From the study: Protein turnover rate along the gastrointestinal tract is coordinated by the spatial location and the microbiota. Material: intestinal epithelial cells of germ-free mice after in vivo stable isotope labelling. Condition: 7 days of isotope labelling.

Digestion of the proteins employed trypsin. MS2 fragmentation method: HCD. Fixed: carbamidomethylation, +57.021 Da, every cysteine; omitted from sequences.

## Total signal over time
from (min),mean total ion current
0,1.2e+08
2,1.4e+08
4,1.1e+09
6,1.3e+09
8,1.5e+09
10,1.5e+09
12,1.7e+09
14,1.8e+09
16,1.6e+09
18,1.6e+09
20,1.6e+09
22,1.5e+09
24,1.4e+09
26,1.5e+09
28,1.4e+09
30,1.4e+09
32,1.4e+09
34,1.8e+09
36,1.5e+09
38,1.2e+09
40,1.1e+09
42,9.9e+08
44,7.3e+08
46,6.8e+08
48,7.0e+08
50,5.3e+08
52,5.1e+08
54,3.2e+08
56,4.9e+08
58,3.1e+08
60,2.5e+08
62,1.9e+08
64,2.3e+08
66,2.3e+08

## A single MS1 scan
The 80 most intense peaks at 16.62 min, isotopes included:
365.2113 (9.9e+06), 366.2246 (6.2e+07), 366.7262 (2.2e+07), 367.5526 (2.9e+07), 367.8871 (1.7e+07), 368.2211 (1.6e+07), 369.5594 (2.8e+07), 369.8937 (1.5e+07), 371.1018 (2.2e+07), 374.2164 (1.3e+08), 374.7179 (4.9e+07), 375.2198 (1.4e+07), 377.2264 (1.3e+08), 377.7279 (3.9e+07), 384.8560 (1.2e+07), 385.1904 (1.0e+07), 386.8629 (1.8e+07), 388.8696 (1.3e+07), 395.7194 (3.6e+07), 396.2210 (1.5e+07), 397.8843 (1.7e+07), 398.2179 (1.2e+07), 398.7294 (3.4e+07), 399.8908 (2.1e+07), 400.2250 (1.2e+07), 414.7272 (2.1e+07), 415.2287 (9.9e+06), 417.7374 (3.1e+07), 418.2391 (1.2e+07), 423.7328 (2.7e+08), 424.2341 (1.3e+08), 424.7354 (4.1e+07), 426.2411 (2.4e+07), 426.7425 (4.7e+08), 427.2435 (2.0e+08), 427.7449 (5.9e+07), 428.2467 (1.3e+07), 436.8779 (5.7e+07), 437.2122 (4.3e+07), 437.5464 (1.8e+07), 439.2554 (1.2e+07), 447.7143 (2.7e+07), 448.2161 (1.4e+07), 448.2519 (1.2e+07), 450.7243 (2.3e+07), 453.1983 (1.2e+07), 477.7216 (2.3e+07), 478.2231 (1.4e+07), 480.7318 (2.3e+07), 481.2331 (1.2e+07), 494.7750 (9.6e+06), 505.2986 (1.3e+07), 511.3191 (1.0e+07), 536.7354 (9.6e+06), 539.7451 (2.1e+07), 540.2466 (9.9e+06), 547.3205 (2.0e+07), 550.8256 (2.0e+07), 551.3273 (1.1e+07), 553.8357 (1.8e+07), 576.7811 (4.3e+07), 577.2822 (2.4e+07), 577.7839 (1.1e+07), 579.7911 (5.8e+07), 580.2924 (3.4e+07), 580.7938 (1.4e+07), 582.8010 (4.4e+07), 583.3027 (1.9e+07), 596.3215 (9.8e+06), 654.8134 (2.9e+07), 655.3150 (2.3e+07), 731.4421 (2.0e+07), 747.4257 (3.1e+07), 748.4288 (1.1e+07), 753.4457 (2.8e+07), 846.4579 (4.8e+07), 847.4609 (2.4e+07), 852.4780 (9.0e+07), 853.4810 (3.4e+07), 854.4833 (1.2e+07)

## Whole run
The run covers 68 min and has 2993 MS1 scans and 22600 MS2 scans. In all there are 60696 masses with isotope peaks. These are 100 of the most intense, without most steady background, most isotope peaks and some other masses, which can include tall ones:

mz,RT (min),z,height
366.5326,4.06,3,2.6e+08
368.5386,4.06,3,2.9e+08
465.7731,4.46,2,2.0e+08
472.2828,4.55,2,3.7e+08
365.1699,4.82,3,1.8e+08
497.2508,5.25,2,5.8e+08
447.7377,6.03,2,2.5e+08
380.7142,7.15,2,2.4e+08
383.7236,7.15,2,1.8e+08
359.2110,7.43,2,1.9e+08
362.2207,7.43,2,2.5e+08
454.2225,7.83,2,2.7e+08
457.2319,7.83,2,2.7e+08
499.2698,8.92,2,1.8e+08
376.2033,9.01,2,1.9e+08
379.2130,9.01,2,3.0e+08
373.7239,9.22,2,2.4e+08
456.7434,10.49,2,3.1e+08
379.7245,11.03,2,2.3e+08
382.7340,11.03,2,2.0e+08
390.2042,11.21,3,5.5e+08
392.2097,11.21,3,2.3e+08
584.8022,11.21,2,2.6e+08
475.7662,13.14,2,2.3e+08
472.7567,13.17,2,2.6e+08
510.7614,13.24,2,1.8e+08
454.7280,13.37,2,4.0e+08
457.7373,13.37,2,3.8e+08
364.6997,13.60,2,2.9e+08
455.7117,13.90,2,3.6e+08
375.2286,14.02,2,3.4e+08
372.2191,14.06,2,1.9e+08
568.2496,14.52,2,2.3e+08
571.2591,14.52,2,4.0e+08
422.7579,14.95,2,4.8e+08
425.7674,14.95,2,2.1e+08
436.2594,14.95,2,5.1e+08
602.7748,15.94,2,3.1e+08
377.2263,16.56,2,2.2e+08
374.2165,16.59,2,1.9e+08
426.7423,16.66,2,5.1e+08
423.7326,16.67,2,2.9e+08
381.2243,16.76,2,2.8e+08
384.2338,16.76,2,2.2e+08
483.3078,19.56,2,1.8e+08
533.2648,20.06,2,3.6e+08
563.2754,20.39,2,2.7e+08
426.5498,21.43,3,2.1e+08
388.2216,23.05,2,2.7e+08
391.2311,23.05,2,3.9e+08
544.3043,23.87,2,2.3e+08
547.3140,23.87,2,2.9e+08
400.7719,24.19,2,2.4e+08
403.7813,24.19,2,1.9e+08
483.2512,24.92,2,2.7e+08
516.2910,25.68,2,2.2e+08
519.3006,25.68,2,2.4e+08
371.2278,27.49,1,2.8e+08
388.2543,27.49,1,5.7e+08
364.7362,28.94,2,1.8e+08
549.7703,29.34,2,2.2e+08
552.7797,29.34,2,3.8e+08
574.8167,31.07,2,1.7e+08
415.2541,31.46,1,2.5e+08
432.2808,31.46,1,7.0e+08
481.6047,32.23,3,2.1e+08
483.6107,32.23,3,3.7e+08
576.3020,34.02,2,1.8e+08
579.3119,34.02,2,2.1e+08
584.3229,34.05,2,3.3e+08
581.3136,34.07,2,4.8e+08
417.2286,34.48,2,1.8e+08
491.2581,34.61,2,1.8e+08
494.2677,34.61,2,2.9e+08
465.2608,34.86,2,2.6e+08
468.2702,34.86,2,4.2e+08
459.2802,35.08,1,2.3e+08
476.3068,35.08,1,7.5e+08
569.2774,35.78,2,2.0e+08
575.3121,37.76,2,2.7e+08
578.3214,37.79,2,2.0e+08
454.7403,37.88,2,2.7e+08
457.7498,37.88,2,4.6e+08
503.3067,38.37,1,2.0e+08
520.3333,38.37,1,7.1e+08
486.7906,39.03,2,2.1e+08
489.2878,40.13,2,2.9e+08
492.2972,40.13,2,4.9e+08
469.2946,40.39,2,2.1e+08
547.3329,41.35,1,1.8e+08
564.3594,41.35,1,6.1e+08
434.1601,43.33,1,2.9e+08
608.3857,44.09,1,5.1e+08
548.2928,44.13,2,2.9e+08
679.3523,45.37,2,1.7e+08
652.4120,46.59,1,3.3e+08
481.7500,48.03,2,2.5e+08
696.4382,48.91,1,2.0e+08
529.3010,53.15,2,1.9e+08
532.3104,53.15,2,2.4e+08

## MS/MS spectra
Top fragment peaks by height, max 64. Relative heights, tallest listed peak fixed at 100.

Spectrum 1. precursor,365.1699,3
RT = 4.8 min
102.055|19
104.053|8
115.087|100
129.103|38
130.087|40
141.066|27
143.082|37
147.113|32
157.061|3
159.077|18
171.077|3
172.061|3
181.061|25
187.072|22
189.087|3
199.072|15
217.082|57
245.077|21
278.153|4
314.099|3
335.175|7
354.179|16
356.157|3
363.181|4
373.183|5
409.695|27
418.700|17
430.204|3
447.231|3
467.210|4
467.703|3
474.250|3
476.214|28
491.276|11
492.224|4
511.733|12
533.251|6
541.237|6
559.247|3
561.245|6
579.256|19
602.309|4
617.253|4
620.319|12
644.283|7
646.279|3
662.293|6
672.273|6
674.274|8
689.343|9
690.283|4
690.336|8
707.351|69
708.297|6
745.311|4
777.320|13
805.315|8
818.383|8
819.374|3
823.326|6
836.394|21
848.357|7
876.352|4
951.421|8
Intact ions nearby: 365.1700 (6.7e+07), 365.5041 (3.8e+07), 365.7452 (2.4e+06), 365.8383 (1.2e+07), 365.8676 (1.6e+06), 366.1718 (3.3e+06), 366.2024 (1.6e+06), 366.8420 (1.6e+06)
Interpretation: AADESERGMK
Confidence in the match: almost certain, 99%
Alternative assignments: none
Ions assigned: imm E 102.055; imm M 104.053; a2 115.087; y1-H2O 129.103; y1-NH3 130.087; b2 143.082; y1 147.113; int(AD-CO) 159.077; int(AD) 187.072; int(ES-CO) 189.087; int(ES-H2O) 199.072; int(ES) 217.082; int(DE) 245.077; y2 278.153; y3 335.175; y6++ 354.179; int(SER) 373.183; y7-H2O++ 409.695; y7++ 418.700; int(SERG) 430.204; y8-H2O++ 467.210; y8-NH3++ 467.703; y4-NH3 474.250; y8++ 476.214; y4 491.276; y9++ 511.733; y5-H2O 602.309; y5 620.319; y6-H2O 689.343; y6 707.351; y7-H2O 818.383; y7-NH3 819.374; y7 836.394; y8 951.421

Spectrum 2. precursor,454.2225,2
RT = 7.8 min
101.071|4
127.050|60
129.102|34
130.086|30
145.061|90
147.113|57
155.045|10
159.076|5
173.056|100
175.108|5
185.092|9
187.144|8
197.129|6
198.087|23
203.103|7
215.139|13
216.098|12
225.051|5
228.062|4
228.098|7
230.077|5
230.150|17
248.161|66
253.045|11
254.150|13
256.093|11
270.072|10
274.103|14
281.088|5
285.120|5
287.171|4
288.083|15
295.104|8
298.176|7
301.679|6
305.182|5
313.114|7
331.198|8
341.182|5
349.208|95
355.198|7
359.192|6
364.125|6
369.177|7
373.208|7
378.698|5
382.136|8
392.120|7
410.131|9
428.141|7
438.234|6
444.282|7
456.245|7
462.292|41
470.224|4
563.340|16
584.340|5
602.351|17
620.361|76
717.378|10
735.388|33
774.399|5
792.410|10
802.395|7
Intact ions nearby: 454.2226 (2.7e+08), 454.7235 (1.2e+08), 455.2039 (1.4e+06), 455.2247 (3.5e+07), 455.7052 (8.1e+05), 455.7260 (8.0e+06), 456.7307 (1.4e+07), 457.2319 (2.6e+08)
Interpretation: DGDGTITTK
Confidence in the match: almost certain, 99%
Alternative assignments: none
Ions assigned: y1-H2O 129.102; y1-NH3 130.086; a2 145.061; y1 147.113; b2-H2O 155.045; int(GT) 159.076; b2 173.056; int(TT-CO) 175.108; int(TT-H2O) 185.092; int(TI-CO) 187.144; int(TI-H2O) 197.129; int(TT) 203.103; int(TI) 215.139; int(GDG) 230.077; y2-H2O 230.150; y2 248.161; int(DGT-H2O) 256.093; b3-H2O 270.072; int(DGT) 274.103; b3 288.083; y6-H2O++ 301.679; y3-H2O 331.198; y3 349.208; y7-H2O++ 359.192; int(GTIT) 373.208; b5-H2O 428.141; y4-H2O 444.282; y4 462.292; y5 563.340; y6-H2O 602.351; y6 620.361; y7-H2O 717.378; y7 735.388; y8-H2O 774.399; y8 792.410

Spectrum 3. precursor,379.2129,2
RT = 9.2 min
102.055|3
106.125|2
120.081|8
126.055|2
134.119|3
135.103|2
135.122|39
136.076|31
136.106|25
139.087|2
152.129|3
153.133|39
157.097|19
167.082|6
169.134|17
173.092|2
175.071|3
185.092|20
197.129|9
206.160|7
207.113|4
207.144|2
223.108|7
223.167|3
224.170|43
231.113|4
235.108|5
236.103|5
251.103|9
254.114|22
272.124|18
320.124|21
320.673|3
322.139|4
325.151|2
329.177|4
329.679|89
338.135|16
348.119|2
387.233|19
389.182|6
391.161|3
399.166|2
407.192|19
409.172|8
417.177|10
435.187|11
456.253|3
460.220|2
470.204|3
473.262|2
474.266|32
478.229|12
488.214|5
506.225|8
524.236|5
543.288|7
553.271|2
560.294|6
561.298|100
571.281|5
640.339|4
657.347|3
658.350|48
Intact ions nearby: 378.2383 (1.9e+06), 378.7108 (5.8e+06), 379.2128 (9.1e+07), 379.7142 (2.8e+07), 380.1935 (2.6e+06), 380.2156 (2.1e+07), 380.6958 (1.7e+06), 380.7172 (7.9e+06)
Interpretation: VPSSYAK(+6)
Confidence in the match: almost certain, 99%
Alternative assignments: none
Ions assigned: y1-H2O 135.122; imm Y 136.076; y1-NH3 136.106; y1 153.133; int(PS-CO) 157.097; int(PS-H2O) 167.082; a2 169.134; int(SS) 175.071; int(PS) 185.092; b2 197.129; y2-H2O 206.160; int(YA-CO) 207.113; y2-NH3 207.144; int(SY-CO) 223.108; y2 224.170; int(YA) 235.108; int(SY) 251.103; int(PSS-H2O) 254.114; int(PSS) 272.124; int(SSY-H2O) 320.124; y6-H2O++ 320.673; int(SYA) 322.139; y6++ 329.679; int(SSY) 338.135; y3 387.233; int(SSYA) 409.172; int(PSSY) 435.187; y4-H2O 456.253; y4 474.266; int(PSSYA) 506.225; y5-H2O 543.288; y5 561.298; y6-H2O 640.339; y6 658.350

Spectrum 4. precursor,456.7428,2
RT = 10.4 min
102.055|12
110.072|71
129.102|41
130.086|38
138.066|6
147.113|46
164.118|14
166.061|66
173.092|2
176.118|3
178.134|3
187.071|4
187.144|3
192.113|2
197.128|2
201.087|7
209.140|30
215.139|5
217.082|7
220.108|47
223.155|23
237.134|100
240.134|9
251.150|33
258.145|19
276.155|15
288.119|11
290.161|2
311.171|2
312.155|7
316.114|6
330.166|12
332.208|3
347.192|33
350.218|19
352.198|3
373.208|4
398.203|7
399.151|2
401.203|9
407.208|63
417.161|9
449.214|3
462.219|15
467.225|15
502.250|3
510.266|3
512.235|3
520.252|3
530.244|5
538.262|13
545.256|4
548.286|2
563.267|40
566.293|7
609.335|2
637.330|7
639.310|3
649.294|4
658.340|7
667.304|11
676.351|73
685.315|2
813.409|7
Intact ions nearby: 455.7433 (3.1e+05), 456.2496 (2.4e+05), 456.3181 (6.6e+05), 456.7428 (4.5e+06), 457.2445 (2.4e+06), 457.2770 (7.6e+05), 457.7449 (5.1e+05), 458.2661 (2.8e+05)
Interpretation: VHLTDAEK
Confidence in the match: almost certain, 99%
Alternative assignments: none
Ions assigned: imm E 102.055; imm H 110.072; y1-H2O 129.102; y1-NH3 130.086; y1 147.113; int(AE-CO) 173.092; int(DA) 187.071; int(LT-CO) 187.144; int(LT-H2O) 197.128; int(AE) 201.087; a2 209.140; int(LT) 215.139; int(TD) 217.082; int(HL-CO) 223.155; b2 237.134; int(HL) 251.150; y2-H2O 258.145; y2 276.155; int(TDA) 288.119; int(DAE) 316.114; y3-NH3 330.166; b3-H2O 332.208; y3 347.192; b3 350.218; int(HLT) 352.198; y7-H2O++ 398.203; int(LTDA) 401.203; y7++ 407.208; int(TDAE) 417.161; y4 462.219; int(HLTD) 467.225; y5-H2O 545.256; b5-H2O 548.286; y5 563.267; b5 566.293; a6 609.335; b6 637.330; y6-H2O 658.340; y6 676.351; y7 813.409

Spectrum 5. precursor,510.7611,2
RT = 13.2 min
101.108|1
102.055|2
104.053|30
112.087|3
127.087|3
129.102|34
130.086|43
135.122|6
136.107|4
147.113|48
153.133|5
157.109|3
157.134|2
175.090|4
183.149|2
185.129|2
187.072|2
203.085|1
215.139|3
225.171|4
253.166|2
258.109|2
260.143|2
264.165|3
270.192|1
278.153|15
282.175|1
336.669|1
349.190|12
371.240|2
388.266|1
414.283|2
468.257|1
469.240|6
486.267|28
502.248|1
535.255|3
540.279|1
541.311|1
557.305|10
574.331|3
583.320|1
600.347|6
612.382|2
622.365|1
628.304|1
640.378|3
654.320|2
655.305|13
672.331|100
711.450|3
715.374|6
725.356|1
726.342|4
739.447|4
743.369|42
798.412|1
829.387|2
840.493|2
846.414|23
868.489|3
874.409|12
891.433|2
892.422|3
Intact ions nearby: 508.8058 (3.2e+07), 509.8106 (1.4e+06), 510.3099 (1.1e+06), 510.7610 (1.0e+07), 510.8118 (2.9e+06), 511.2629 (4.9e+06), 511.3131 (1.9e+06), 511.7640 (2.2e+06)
Interpretation: RLTDADAMK
Confidence in the match: almost certain, 99%
Alternative assignments: none
Ions assigned: imm K 101.108; imm M 104.053; imm R-NH3 112.087; y1-H2O 129.102; y1-NH3 130.086; y1 147.113; int(AM-CO) 175.090; int(DA) 187.072; int(AM) 203.085; int(LT) 215.139; b2-NH3 253.166; int(ADA) 258.109; y2-H2O 260.143; b2 270.192; y2 278.153; b6++ 336.669; y3 349.190; b3 371.240; b4-H2O 468.257; b4-NH3 469.240; b4 486.267; parent-NH3++ 502.248; y5 535.255; b5-NH3 540.279; b5 557.305; b6-H2O 654.320; b6-NH3 655.305; b6 672.331; a7 715.374; b7-H2O 725.356; b7-NH3 726.342; b7 743.369; a8 846.414; b8 874.409

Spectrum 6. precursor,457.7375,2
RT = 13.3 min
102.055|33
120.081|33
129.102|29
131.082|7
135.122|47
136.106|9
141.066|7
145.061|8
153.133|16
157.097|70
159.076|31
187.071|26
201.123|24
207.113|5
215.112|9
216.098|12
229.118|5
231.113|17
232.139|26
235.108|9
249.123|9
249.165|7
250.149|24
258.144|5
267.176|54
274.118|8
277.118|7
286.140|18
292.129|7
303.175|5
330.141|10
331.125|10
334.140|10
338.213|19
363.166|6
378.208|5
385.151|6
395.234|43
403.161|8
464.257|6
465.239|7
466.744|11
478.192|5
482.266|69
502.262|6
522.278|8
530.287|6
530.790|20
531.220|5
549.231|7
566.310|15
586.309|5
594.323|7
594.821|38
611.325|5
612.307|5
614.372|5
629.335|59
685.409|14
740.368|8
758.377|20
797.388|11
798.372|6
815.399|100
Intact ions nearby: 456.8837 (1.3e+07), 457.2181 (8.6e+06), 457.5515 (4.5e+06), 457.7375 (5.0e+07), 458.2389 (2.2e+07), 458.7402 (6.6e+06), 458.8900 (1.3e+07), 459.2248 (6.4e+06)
Interpretation: VGEFSGANK(+6)
Confidence in the match: almost certain, 99%
Alternative assignments: none
Ions assigned: imm E 102.055; imm F 120.081; a2 129.102; y1-H2O 135.122; y1-NH3 136.106; int(SG) 145.061; y1 153.133; b2 157.097; int(GE-CO) 159.076; int(GE) 187.071; int(FS-CO) 207.113; int(SGA) 216.098; int(FS) 235.108; int(EF-CO) 249.123; y2-H2O 249.165; y2-NH3 250.149; a3 258.144; y2 267.176; int(FSG-H2O) 274.118; int(EF) 277.118; b3 286.140; int(FSG) 292.129; int(SGAN) 330.141; int(GEF) 334.140; y3 338.213; int(FSGA) 363.166; y4-NH3 378.208; y4 395.234; y5-H2O 464.257; y5-NH3 465.239; y5 482.266; y6-H2O 611.325; y6-NH3 612.307; y6 629.335; y7-H2O 740.368; y7 758.377; y8-H2O 797.388; y8-NH3 798.372; y8 815.399

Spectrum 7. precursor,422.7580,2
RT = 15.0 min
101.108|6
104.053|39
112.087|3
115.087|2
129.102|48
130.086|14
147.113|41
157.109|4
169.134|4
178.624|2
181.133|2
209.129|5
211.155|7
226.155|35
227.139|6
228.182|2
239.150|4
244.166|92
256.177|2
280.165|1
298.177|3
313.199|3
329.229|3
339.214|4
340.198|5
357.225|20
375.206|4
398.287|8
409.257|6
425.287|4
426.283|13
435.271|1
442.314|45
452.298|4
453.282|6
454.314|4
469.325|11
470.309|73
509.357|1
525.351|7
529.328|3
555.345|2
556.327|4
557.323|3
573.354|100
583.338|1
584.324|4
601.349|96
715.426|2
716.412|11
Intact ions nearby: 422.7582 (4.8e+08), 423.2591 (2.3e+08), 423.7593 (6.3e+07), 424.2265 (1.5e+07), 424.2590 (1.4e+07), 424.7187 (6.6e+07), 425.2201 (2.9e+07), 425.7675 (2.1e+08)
Interpretation: RVTIMPK
Confidence in the match: almost certain, 99%
Alternative assignments: none
Ions assigned: imm K 101.108; imm M 104.053; imm R-NH3 112.087; y1-H2O 129.102; y1-NH3 130.086; y1 147.113; y2-H2O 226.155; y2-NH3 227.139; a2 228.182; b2-NH3 239.150; y2 244.166; b2 256.177; a3 329.229; b3-H2O 339.214; b3-NH3 340.198; b3 357.225; y3 375.206; a4 442.314; b4-H2O 452.298; b4-NH3 453.282; b4 470.309; a5 573.354; b5-H2O 583.338; b5-NH3 584.324; b5 601.349

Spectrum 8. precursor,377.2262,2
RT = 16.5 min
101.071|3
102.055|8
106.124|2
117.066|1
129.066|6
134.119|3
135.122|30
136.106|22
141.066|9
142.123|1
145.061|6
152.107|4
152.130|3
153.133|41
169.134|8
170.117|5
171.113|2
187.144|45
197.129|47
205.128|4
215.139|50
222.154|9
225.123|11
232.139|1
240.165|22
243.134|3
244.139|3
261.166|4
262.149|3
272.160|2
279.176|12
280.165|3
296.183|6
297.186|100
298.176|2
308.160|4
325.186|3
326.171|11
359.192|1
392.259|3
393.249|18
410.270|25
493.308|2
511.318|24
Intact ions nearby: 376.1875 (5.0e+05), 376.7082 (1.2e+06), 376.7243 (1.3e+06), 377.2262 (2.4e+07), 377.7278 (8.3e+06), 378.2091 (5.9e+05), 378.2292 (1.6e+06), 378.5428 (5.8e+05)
Interpretation: ELTIGSK(+6)
Confidence in the match: almost certain, 99%
Alternative assignments: none
Ions assigned: a1 102.055; int(GS-CO) 117.066; y1-H2O 135.122; y1-NH3 136.106; int(GS) 145.061; y1 153.133; int(IG) 171.113; y4-NH3++ 197.129; a2 215.139; y2-H2O 222.154; b2-H2O 225.123; y2 240.165; b2 243.134; int(TIG) 272.160; y3-H2O 279.176; y3 297.186; b3-H2O 326.171; int(TIGS) 359.192; y4-H2O 392.259; y4 410.270; y5-H2O 493.308; y5 511.318

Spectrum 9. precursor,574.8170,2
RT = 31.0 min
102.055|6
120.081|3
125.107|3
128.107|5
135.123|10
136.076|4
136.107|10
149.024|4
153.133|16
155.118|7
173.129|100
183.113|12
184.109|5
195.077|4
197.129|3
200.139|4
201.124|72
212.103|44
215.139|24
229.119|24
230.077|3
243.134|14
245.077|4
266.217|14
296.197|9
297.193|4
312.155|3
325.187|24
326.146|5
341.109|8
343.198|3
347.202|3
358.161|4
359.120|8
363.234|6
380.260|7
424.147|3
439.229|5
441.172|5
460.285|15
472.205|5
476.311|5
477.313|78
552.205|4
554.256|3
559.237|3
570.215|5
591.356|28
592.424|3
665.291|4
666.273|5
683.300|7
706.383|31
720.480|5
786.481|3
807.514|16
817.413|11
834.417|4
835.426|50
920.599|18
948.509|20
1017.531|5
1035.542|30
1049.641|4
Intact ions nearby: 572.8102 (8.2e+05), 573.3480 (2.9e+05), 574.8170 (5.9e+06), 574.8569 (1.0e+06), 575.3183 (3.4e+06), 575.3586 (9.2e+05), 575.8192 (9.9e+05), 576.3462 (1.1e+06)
Interpretation: ISIEDNPNIK(+6)
Confidence in the match: almost certain, 99%
Alternative assignments: none
Ions assigned: imm E 102.055; y1-H2O 135.123; y1-NH3 136.107; y1 153.133; a2 173.129; b2-H2O 183.113; int(NP-CO) 184.109; b2 201.124; int(NP) 212.103; int(IE-CO) 215.139; int(DN) 230.077; int(IE) 243.134; int(ED) 245.077; y2 266.217; b3-H2O 296.197; int(PNI) 325.187; int(NPN) 326.146; int(EDN-H2O) 341.109; int(IED) 358.161; int(EDN) 359.120; y3-NH3 363.234; y3 380.260; int(NPNI) 439.229; int(DNPN) 441.172; y4-NH3 460.285; int(IEDN) 472.205; y4 477.313; y5 591.356; y6 706.383; y7-H2O 817.413; y7 835.426; y8 948.509; y9-H2O 1017.531; y9 1035.542

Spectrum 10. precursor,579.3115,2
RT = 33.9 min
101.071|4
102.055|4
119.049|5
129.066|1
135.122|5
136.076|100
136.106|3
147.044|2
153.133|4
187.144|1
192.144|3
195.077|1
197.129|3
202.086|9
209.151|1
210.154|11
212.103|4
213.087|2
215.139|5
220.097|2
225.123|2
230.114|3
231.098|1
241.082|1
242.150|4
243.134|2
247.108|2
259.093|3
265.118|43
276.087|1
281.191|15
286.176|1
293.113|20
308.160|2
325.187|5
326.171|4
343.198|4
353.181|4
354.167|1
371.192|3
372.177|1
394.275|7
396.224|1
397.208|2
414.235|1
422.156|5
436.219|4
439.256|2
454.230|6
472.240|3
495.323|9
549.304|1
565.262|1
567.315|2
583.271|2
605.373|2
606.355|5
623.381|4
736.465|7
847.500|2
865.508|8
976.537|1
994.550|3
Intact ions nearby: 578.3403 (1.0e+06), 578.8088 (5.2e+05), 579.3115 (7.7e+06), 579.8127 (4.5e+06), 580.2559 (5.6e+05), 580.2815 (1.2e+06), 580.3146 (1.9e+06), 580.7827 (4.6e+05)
Interpretation: YEELQTLAGK(+6)
Confidence in the match: almost certain, 99%
Alternative assignments: none
Ions assigned: imm Q 101.071; imm E 102.055; int(AG) 129.066; y1-H2O 135.122; imm Y 136.076; y1-NH3 136.106; y1 153.133; int(TL-CO) 187.144; y2-H2O 192.144; int(TL-H2O) 197.129; y2 210.154; int(QT-H2O) 212.103; int(TL) 215.139; int(EL-H2O) 225.123; int(QT) 230.114; int(EE-CO) 231.098; int(EE-H2O) 241.082; int(LQ) 242.150; int(EL) 243.134; int(EE) 259.093; a2 265.118; y3 281.191; int(TLA) 286.176; b2 293.113; int(LQT-H2O) 325.187; int(LQT) 343.198; int(ELQ-H2O) 353.181; int(EEL-H2O) 354.167; int(ELQ) 371.192; int(EEL) 372.177; y4 394.275; int(QTLA) 414.235; b3 422.156; int(ELQT) 472.240; y5 495.323; y6-H2O 605.373; y6-NH3 606.355; y6 623.381; y7 736.465; y8-H2O 847.500; y8 865.508; y9-H2O 976.537; y9 994.550

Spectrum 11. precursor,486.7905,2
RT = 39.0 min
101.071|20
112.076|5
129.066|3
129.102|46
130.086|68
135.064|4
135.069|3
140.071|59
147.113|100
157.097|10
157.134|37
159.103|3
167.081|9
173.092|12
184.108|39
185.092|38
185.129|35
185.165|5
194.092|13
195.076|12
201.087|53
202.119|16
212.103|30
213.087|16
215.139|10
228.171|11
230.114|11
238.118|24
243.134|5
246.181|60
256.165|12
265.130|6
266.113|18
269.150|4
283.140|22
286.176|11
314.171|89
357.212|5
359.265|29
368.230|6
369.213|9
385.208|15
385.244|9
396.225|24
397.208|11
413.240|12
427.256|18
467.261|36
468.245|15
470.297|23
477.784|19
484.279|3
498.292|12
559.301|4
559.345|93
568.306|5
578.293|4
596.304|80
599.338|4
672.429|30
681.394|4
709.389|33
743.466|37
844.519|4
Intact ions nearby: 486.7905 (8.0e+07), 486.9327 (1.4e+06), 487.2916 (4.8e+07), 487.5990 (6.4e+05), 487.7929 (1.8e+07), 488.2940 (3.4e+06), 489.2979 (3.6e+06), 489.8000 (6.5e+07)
Interpretation: QTALAELVK
Confidence in the match: almost certain, 99%
Alternative assignments: none
Ions assigned: a1 101.071; y1-H2O 129.102; y1-NH3 130.086; y1 147.113; int(AL-CO) 157.134; int(TA) 173.092; int(AL) 185.129; int(AE) 201.087; a2 202.119; b2-H2O 212.103; b2-NH3 213.087; int(EL-CO) 215.139; y2-H2O 228.171; b2 230.114; int(EL) 243.134; y2 246.181; int(ALA) 256.165; b3-H2O 283.140; int(TAL) 286.176; int(LAE) 314.171; int(TALA) 357.212; y3 359.265; int(ALAE) 385.208; b4-H2O 396.225; b4-NH3 397.208; int(AELV) 413.240; int(LAEL) 427.256; b5-H2O 467.261; b5-NH3 468.245; y4-H2O 470.297; parent-H2O++ 477.784; y5 559.345; b6-H2O 596.304; y6 672.429; b7-H2O 709.389; y7 743.466; y8 844.519

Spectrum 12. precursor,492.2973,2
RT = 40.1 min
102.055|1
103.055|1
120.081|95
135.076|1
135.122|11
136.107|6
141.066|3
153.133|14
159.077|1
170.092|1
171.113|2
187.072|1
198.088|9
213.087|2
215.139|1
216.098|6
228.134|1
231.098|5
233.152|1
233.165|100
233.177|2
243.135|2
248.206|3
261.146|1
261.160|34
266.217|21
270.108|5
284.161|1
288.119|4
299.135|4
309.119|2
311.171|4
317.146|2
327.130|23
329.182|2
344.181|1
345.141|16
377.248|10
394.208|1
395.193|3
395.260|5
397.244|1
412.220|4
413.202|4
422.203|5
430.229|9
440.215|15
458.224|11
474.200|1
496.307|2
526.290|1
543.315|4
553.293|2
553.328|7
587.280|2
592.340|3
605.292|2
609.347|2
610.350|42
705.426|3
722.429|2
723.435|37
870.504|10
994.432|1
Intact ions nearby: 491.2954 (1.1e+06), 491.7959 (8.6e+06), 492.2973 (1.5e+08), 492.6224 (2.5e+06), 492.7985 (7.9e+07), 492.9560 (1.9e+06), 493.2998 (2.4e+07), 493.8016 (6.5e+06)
Interpretation: IFIGGTELK(+6)
Confidence in the match: almost certain, 99%
Alternative assignments: none
Ions assigned: imm E 102.055; imm F 120.081; y1-H2O 135.122; y1-NH3 136.107; int(GT-H2O) 141.066; y1 153.133; int(GT) 159.077; int(IG) 171.113; int(GGT-H2O) 198.088; int(TE-H2O) 213.087; int(EL-CO) 215.139; int(GGT) 216.098; int(IGG) 228.134; int(TE) 231.098; a2 233.165; int(EL) 243.135; y2-H2O 248.206; b2 261.160; y2 266.217; int(GTE-H2O) 270.108; int(GTE) 288.119; int(IGGT) 329.182; int(TEL) 344.181; int(GGTE) 345.141; y3-H2O 377.248; y3 395.260; y4 496.307; y5 553.328; y6-H2O 592.340; y6 610.350; y7-H2O 705.426; y7 723.435; y8 870.504

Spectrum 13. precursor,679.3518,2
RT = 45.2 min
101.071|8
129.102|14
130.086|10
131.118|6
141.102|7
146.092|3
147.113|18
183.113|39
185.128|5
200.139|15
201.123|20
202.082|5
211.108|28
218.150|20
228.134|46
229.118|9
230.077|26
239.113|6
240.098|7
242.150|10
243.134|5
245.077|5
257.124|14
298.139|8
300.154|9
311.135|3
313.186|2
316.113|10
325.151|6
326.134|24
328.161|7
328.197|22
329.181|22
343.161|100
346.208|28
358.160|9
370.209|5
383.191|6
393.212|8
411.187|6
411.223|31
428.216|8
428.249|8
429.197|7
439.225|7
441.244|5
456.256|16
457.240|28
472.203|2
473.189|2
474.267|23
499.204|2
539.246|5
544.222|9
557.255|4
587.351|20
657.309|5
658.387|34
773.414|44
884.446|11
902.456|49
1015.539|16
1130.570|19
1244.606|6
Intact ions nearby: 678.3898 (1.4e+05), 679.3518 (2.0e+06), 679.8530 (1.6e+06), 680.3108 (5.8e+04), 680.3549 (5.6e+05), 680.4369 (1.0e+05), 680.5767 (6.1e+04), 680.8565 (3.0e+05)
Interpretation: LNDLEDALQQAK
Confidence in the match: almost certain, 99%
Alternative assignments: none
Ions assigned: imm Q 101.071; y1-H2O 129.102; y1-NH3 130.086; y1 147.113; int(AL) 185.128; a2 200.139; y2-NH3 201.123; int(ND-CO) 202.082; b2-NH3 211.108; y2 218.150; b2 228.134; int(DL) 229.118; int(ND) 230.077; int(LQ) 242.150; int(LE) 243.134; int(ED) 245.077; int(QQ) 257.124; int(DAL) 300.154; int(ALQ) 313.186; int(EDA) 316.113; b3-H2O 325.151; b3-NH3 326.134; int(QQA) 328.161; y3-H2O 328.197; y3-NH3 329.181; b3 343.161; y3 346.208; int(DLE) 358.160; int(LQQ) 370.209; int(DALQ) 428.216; int(LEDA) 429.197; int(ALQQ) 441.244; y4-H2O 456.256; y4-NH3 457.240; int(NDLE) 472.203; int(DLED) 473.189; y4 474.267; y5 587.351; y6 658.387; y7 773.414; y8 902.456; y9 1015.539; y10 1130.570; y11 1244.606

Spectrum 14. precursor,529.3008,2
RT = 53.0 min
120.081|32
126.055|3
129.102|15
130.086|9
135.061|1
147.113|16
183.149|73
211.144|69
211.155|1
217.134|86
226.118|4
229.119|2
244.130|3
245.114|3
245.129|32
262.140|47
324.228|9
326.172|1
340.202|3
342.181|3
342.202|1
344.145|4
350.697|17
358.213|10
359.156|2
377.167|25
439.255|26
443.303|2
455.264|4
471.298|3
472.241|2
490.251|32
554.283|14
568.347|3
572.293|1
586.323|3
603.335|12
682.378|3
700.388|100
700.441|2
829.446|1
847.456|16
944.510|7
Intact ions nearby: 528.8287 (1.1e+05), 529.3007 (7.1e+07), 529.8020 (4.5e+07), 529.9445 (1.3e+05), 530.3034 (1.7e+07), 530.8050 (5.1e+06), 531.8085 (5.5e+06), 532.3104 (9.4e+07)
Interpretation: LPFPIIDDK
Confidence in the match: almost certain, 99%
Alternative assignments: none
Ions assigned: imm F 120.081; y1-H2O 129.102; y1-NH3 130.086; y1 147.113; a2 183.149; b2 211.144; int(PF-CO) 217.134; int(ID) 229.119; y2-H2O 244.130; y2-NH3 245.114; int(PF) 245.129; y2 262.140; int(PII) 324.228; b3-H2O 340.202; y6-NH3++ 342.181; int(IID) 342.202; int(IDD) 344.145; y6++ 350.697; b3 358.213; y3-H2O 359.156; y3 377.167; int(PIID) 439.255; b4 455.264; int(FPII) 471.298; y4-H2O 472.241; y4 490.251; int(PIIDD) 554.283; b5 568.347; y5 603.335; y6-H2O 682.378; y6 700.388; y7-H2O 829.446; y7 847.456; y8 944.510

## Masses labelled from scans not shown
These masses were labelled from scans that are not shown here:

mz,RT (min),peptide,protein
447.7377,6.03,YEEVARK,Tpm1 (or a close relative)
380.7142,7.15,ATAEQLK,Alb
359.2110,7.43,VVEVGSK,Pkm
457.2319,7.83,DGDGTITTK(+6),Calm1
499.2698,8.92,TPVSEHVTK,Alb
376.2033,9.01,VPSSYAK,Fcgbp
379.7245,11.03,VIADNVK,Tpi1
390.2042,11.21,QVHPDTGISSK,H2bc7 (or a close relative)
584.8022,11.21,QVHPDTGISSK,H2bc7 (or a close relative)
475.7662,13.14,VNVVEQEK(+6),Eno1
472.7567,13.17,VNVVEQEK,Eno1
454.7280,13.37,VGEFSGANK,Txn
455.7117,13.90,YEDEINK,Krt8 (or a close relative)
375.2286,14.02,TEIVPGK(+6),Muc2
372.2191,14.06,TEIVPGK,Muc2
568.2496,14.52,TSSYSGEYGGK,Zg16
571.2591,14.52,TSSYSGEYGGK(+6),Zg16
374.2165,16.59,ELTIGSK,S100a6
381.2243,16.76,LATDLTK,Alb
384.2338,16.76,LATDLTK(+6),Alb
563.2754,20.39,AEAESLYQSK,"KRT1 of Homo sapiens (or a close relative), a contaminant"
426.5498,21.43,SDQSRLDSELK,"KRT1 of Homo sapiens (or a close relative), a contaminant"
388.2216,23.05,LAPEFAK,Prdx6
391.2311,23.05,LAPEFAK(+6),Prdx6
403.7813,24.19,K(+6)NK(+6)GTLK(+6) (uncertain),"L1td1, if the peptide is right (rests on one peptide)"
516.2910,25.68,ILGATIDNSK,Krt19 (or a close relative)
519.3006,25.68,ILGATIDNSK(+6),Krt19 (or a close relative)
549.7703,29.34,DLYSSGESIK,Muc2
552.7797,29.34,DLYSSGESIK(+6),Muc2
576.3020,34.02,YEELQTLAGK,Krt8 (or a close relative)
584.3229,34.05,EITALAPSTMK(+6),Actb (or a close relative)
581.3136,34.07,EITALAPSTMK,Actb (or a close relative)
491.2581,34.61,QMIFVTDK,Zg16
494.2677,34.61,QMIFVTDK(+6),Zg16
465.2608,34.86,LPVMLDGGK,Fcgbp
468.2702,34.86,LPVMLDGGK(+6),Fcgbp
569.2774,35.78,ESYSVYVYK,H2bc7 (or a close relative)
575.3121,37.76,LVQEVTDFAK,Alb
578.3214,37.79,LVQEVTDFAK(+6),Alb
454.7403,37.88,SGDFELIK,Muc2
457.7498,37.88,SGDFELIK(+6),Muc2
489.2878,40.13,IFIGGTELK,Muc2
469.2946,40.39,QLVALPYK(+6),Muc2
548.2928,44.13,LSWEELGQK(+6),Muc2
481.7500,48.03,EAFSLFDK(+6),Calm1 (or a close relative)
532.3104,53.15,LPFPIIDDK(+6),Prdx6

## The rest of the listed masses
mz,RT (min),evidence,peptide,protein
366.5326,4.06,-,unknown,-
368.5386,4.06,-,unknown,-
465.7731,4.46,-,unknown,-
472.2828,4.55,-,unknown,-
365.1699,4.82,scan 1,AADESERGMK,Tpm1 (or a close relative)
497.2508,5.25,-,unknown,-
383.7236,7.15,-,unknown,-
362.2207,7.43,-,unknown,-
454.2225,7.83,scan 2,DGDGTITTK,Calm1
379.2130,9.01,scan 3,VPSSYAK(+6),Fcgbp
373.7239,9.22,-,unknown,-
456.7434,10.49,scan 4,VHLTDAEK,Hbb-b1 (or a close relative)
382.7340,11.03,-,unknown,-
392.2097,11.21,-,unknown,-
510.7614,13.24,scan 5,RLTDADAMK,Atp5f1a
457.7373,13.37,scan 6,VGEFSGANK(+6),Txn
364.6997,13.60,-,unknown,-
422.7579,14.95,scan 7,RVTIMPK,H3c2 (or a close relative)
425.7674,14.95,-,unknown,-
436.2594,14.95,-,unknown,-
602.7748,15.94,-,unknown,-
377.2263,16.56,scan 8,ELTIGSK(+6),S100a6
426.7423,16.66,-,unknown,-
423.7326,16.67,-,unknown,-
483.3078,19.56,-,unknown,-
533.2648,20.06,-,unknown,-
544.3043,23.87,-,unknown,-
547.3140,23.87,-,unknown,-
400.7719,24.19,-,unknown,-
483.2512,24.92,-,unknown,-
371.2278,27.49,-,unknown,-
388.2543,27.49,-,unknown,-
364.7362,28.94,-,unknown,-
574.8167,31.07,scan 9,ISIEDNPNIK(+6),Sval1
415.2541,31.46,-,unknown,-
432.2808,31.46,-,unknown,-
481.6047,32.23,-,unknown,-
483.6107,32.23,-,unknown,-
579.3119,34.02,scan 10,YEELQTLAGK(+6),Krt8 (or a close relative)
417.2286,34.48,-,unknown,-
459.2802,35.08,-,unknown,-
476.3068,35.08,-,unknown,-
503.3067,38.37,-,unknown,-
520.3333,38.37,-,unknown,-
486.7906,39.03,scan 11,QTALAELVK,Alb
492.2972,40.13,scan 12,IFIGGTELK(+6),Muc2
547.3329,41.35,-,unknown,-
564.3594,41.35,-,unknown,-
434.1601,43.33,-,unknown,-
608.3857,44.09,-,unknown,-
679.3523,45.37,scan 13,LNDLEDALQQAK,"KRT1 of Homo sapiens (or a close relative), a contaminant"
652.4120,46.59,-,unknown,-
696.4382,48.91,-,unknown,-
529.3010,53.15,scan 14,LPFPIIDDK,Prdx6

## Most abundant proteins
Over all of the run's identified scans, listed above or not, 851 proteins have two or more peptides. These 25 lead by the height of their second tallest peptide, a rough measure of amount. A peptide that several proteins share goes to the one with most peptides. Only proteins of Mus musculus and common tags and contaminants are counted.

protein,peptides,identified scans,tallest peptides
"Mucin-2 (Muc2, Q80Z19)",32,49,4.9e+08 4.6e+08 3.8e+08
"Actin, cytoplasmic 1 (Actb, P60710)",23,37,4.8e+08 4.6e+08 1.8e+08
"Histone H3.2 (H3c2, P84228) (or a close relative)",12,19,4.8e+08 4.2e+08 3.7e+08
"Mucin-2 (Fcgbp, E9Q9C6)",27,47,4.2e+08 3.0e+08 1.2e+08
"Zymogen granule membrane protein 16 (Zg16, Q8K0C5)",3,10,4.0e+08 2.9e+08 4.0e+07
"Histone H1.2 (H1-2, P15864)",10,13,3.0e+08 2.8e+08 1.3e+08
"Keratin, type II cytoskeletal 1 (KRT1, P04264, Homo sapiens), a common contaminant",25,48,3.1e+08 2.7e+08 2.1e+08
"Albumin (Alb, P07724)",20,29,2.8e+08 2.7e+08 2.4e+08
"Calmodulin-1 (Calm1, P0DP26)",7,13,2.7e+08 2.5e+08 1.5e+08
"Keratin, type II cytoskeletal 8 (Krt8, P11679)",45,68,3.6e+08 2.4e+08 2.1e+08
"Peroxiredoxin-6 (Prdx6, O08709)",14,29,3.9e+08 2.4e+08 9.8e+07
"Histone H2B type 1-F/J/L (H2bc7, P10853) (or a close relative)",5,11,5.5e+08 2.0e+08 1.2e+07
"Tropomyosin alpha-1 chain (Tpm1, P58771)",18,40,2.5e+08 1.8e+08 1.6e+08
"ATP synthase F(1) complex subunit alpha, mitochondrial (Atp5f1a, Q03265)",14,25,1.8e+08 1.5e+08 1.2e+08
"Triosephosphate isomerase (Tpi1, P17751)",8,18,2.3e+08 1.5e+08 1.2e+08
"Hemoglobin subunit beta-1 (Hbb-b1, P02088)",8,16,3.1e+08 1.5e+08 3.1e+07
"Calcium-activated chloride channel regulator 1 (Clca1, Q9D7Z6)",27,60,1.6e+08 1.3e+08 1.2e+08
"Keratin, type I cytoskeletal 19 (Krt19, P19001)",23,32,2.4e+08 1.3e+08 1.3e+08
"Pyruvate kinase PKM (Pkm, P52480)",12,21,1.9e+08 1.3e+08 1.1e+08
"Thioredoxin (Txn, P10639)",2,4,4.0e+08 1.3e+08
"Peptidyl-prolyl cis-trans isomerase A (Ppia, P17742)",5,8,1.3e+08 1.1e+08 3.6e+07
"Transgelin (Tagln, P37804)",14,33,1.3e+08 1.0e+08 9.3e+07
"Elongation factor 1-alpha 1 (Eef1a1, P10126)",12,21,1.3e+08 1.0e+08 9.7e+07
"Keratin, type I cytoskeletal 9 (KRT9, P35527, Homo sapiens), a common contaminant",12,20,1.0e+08 1.0e+08 7.4e+07
"Fructose-bisphosphate aldolase A (Aldoa, P05064)",12,18,1.4e+08 1.0e+08 4.5e+07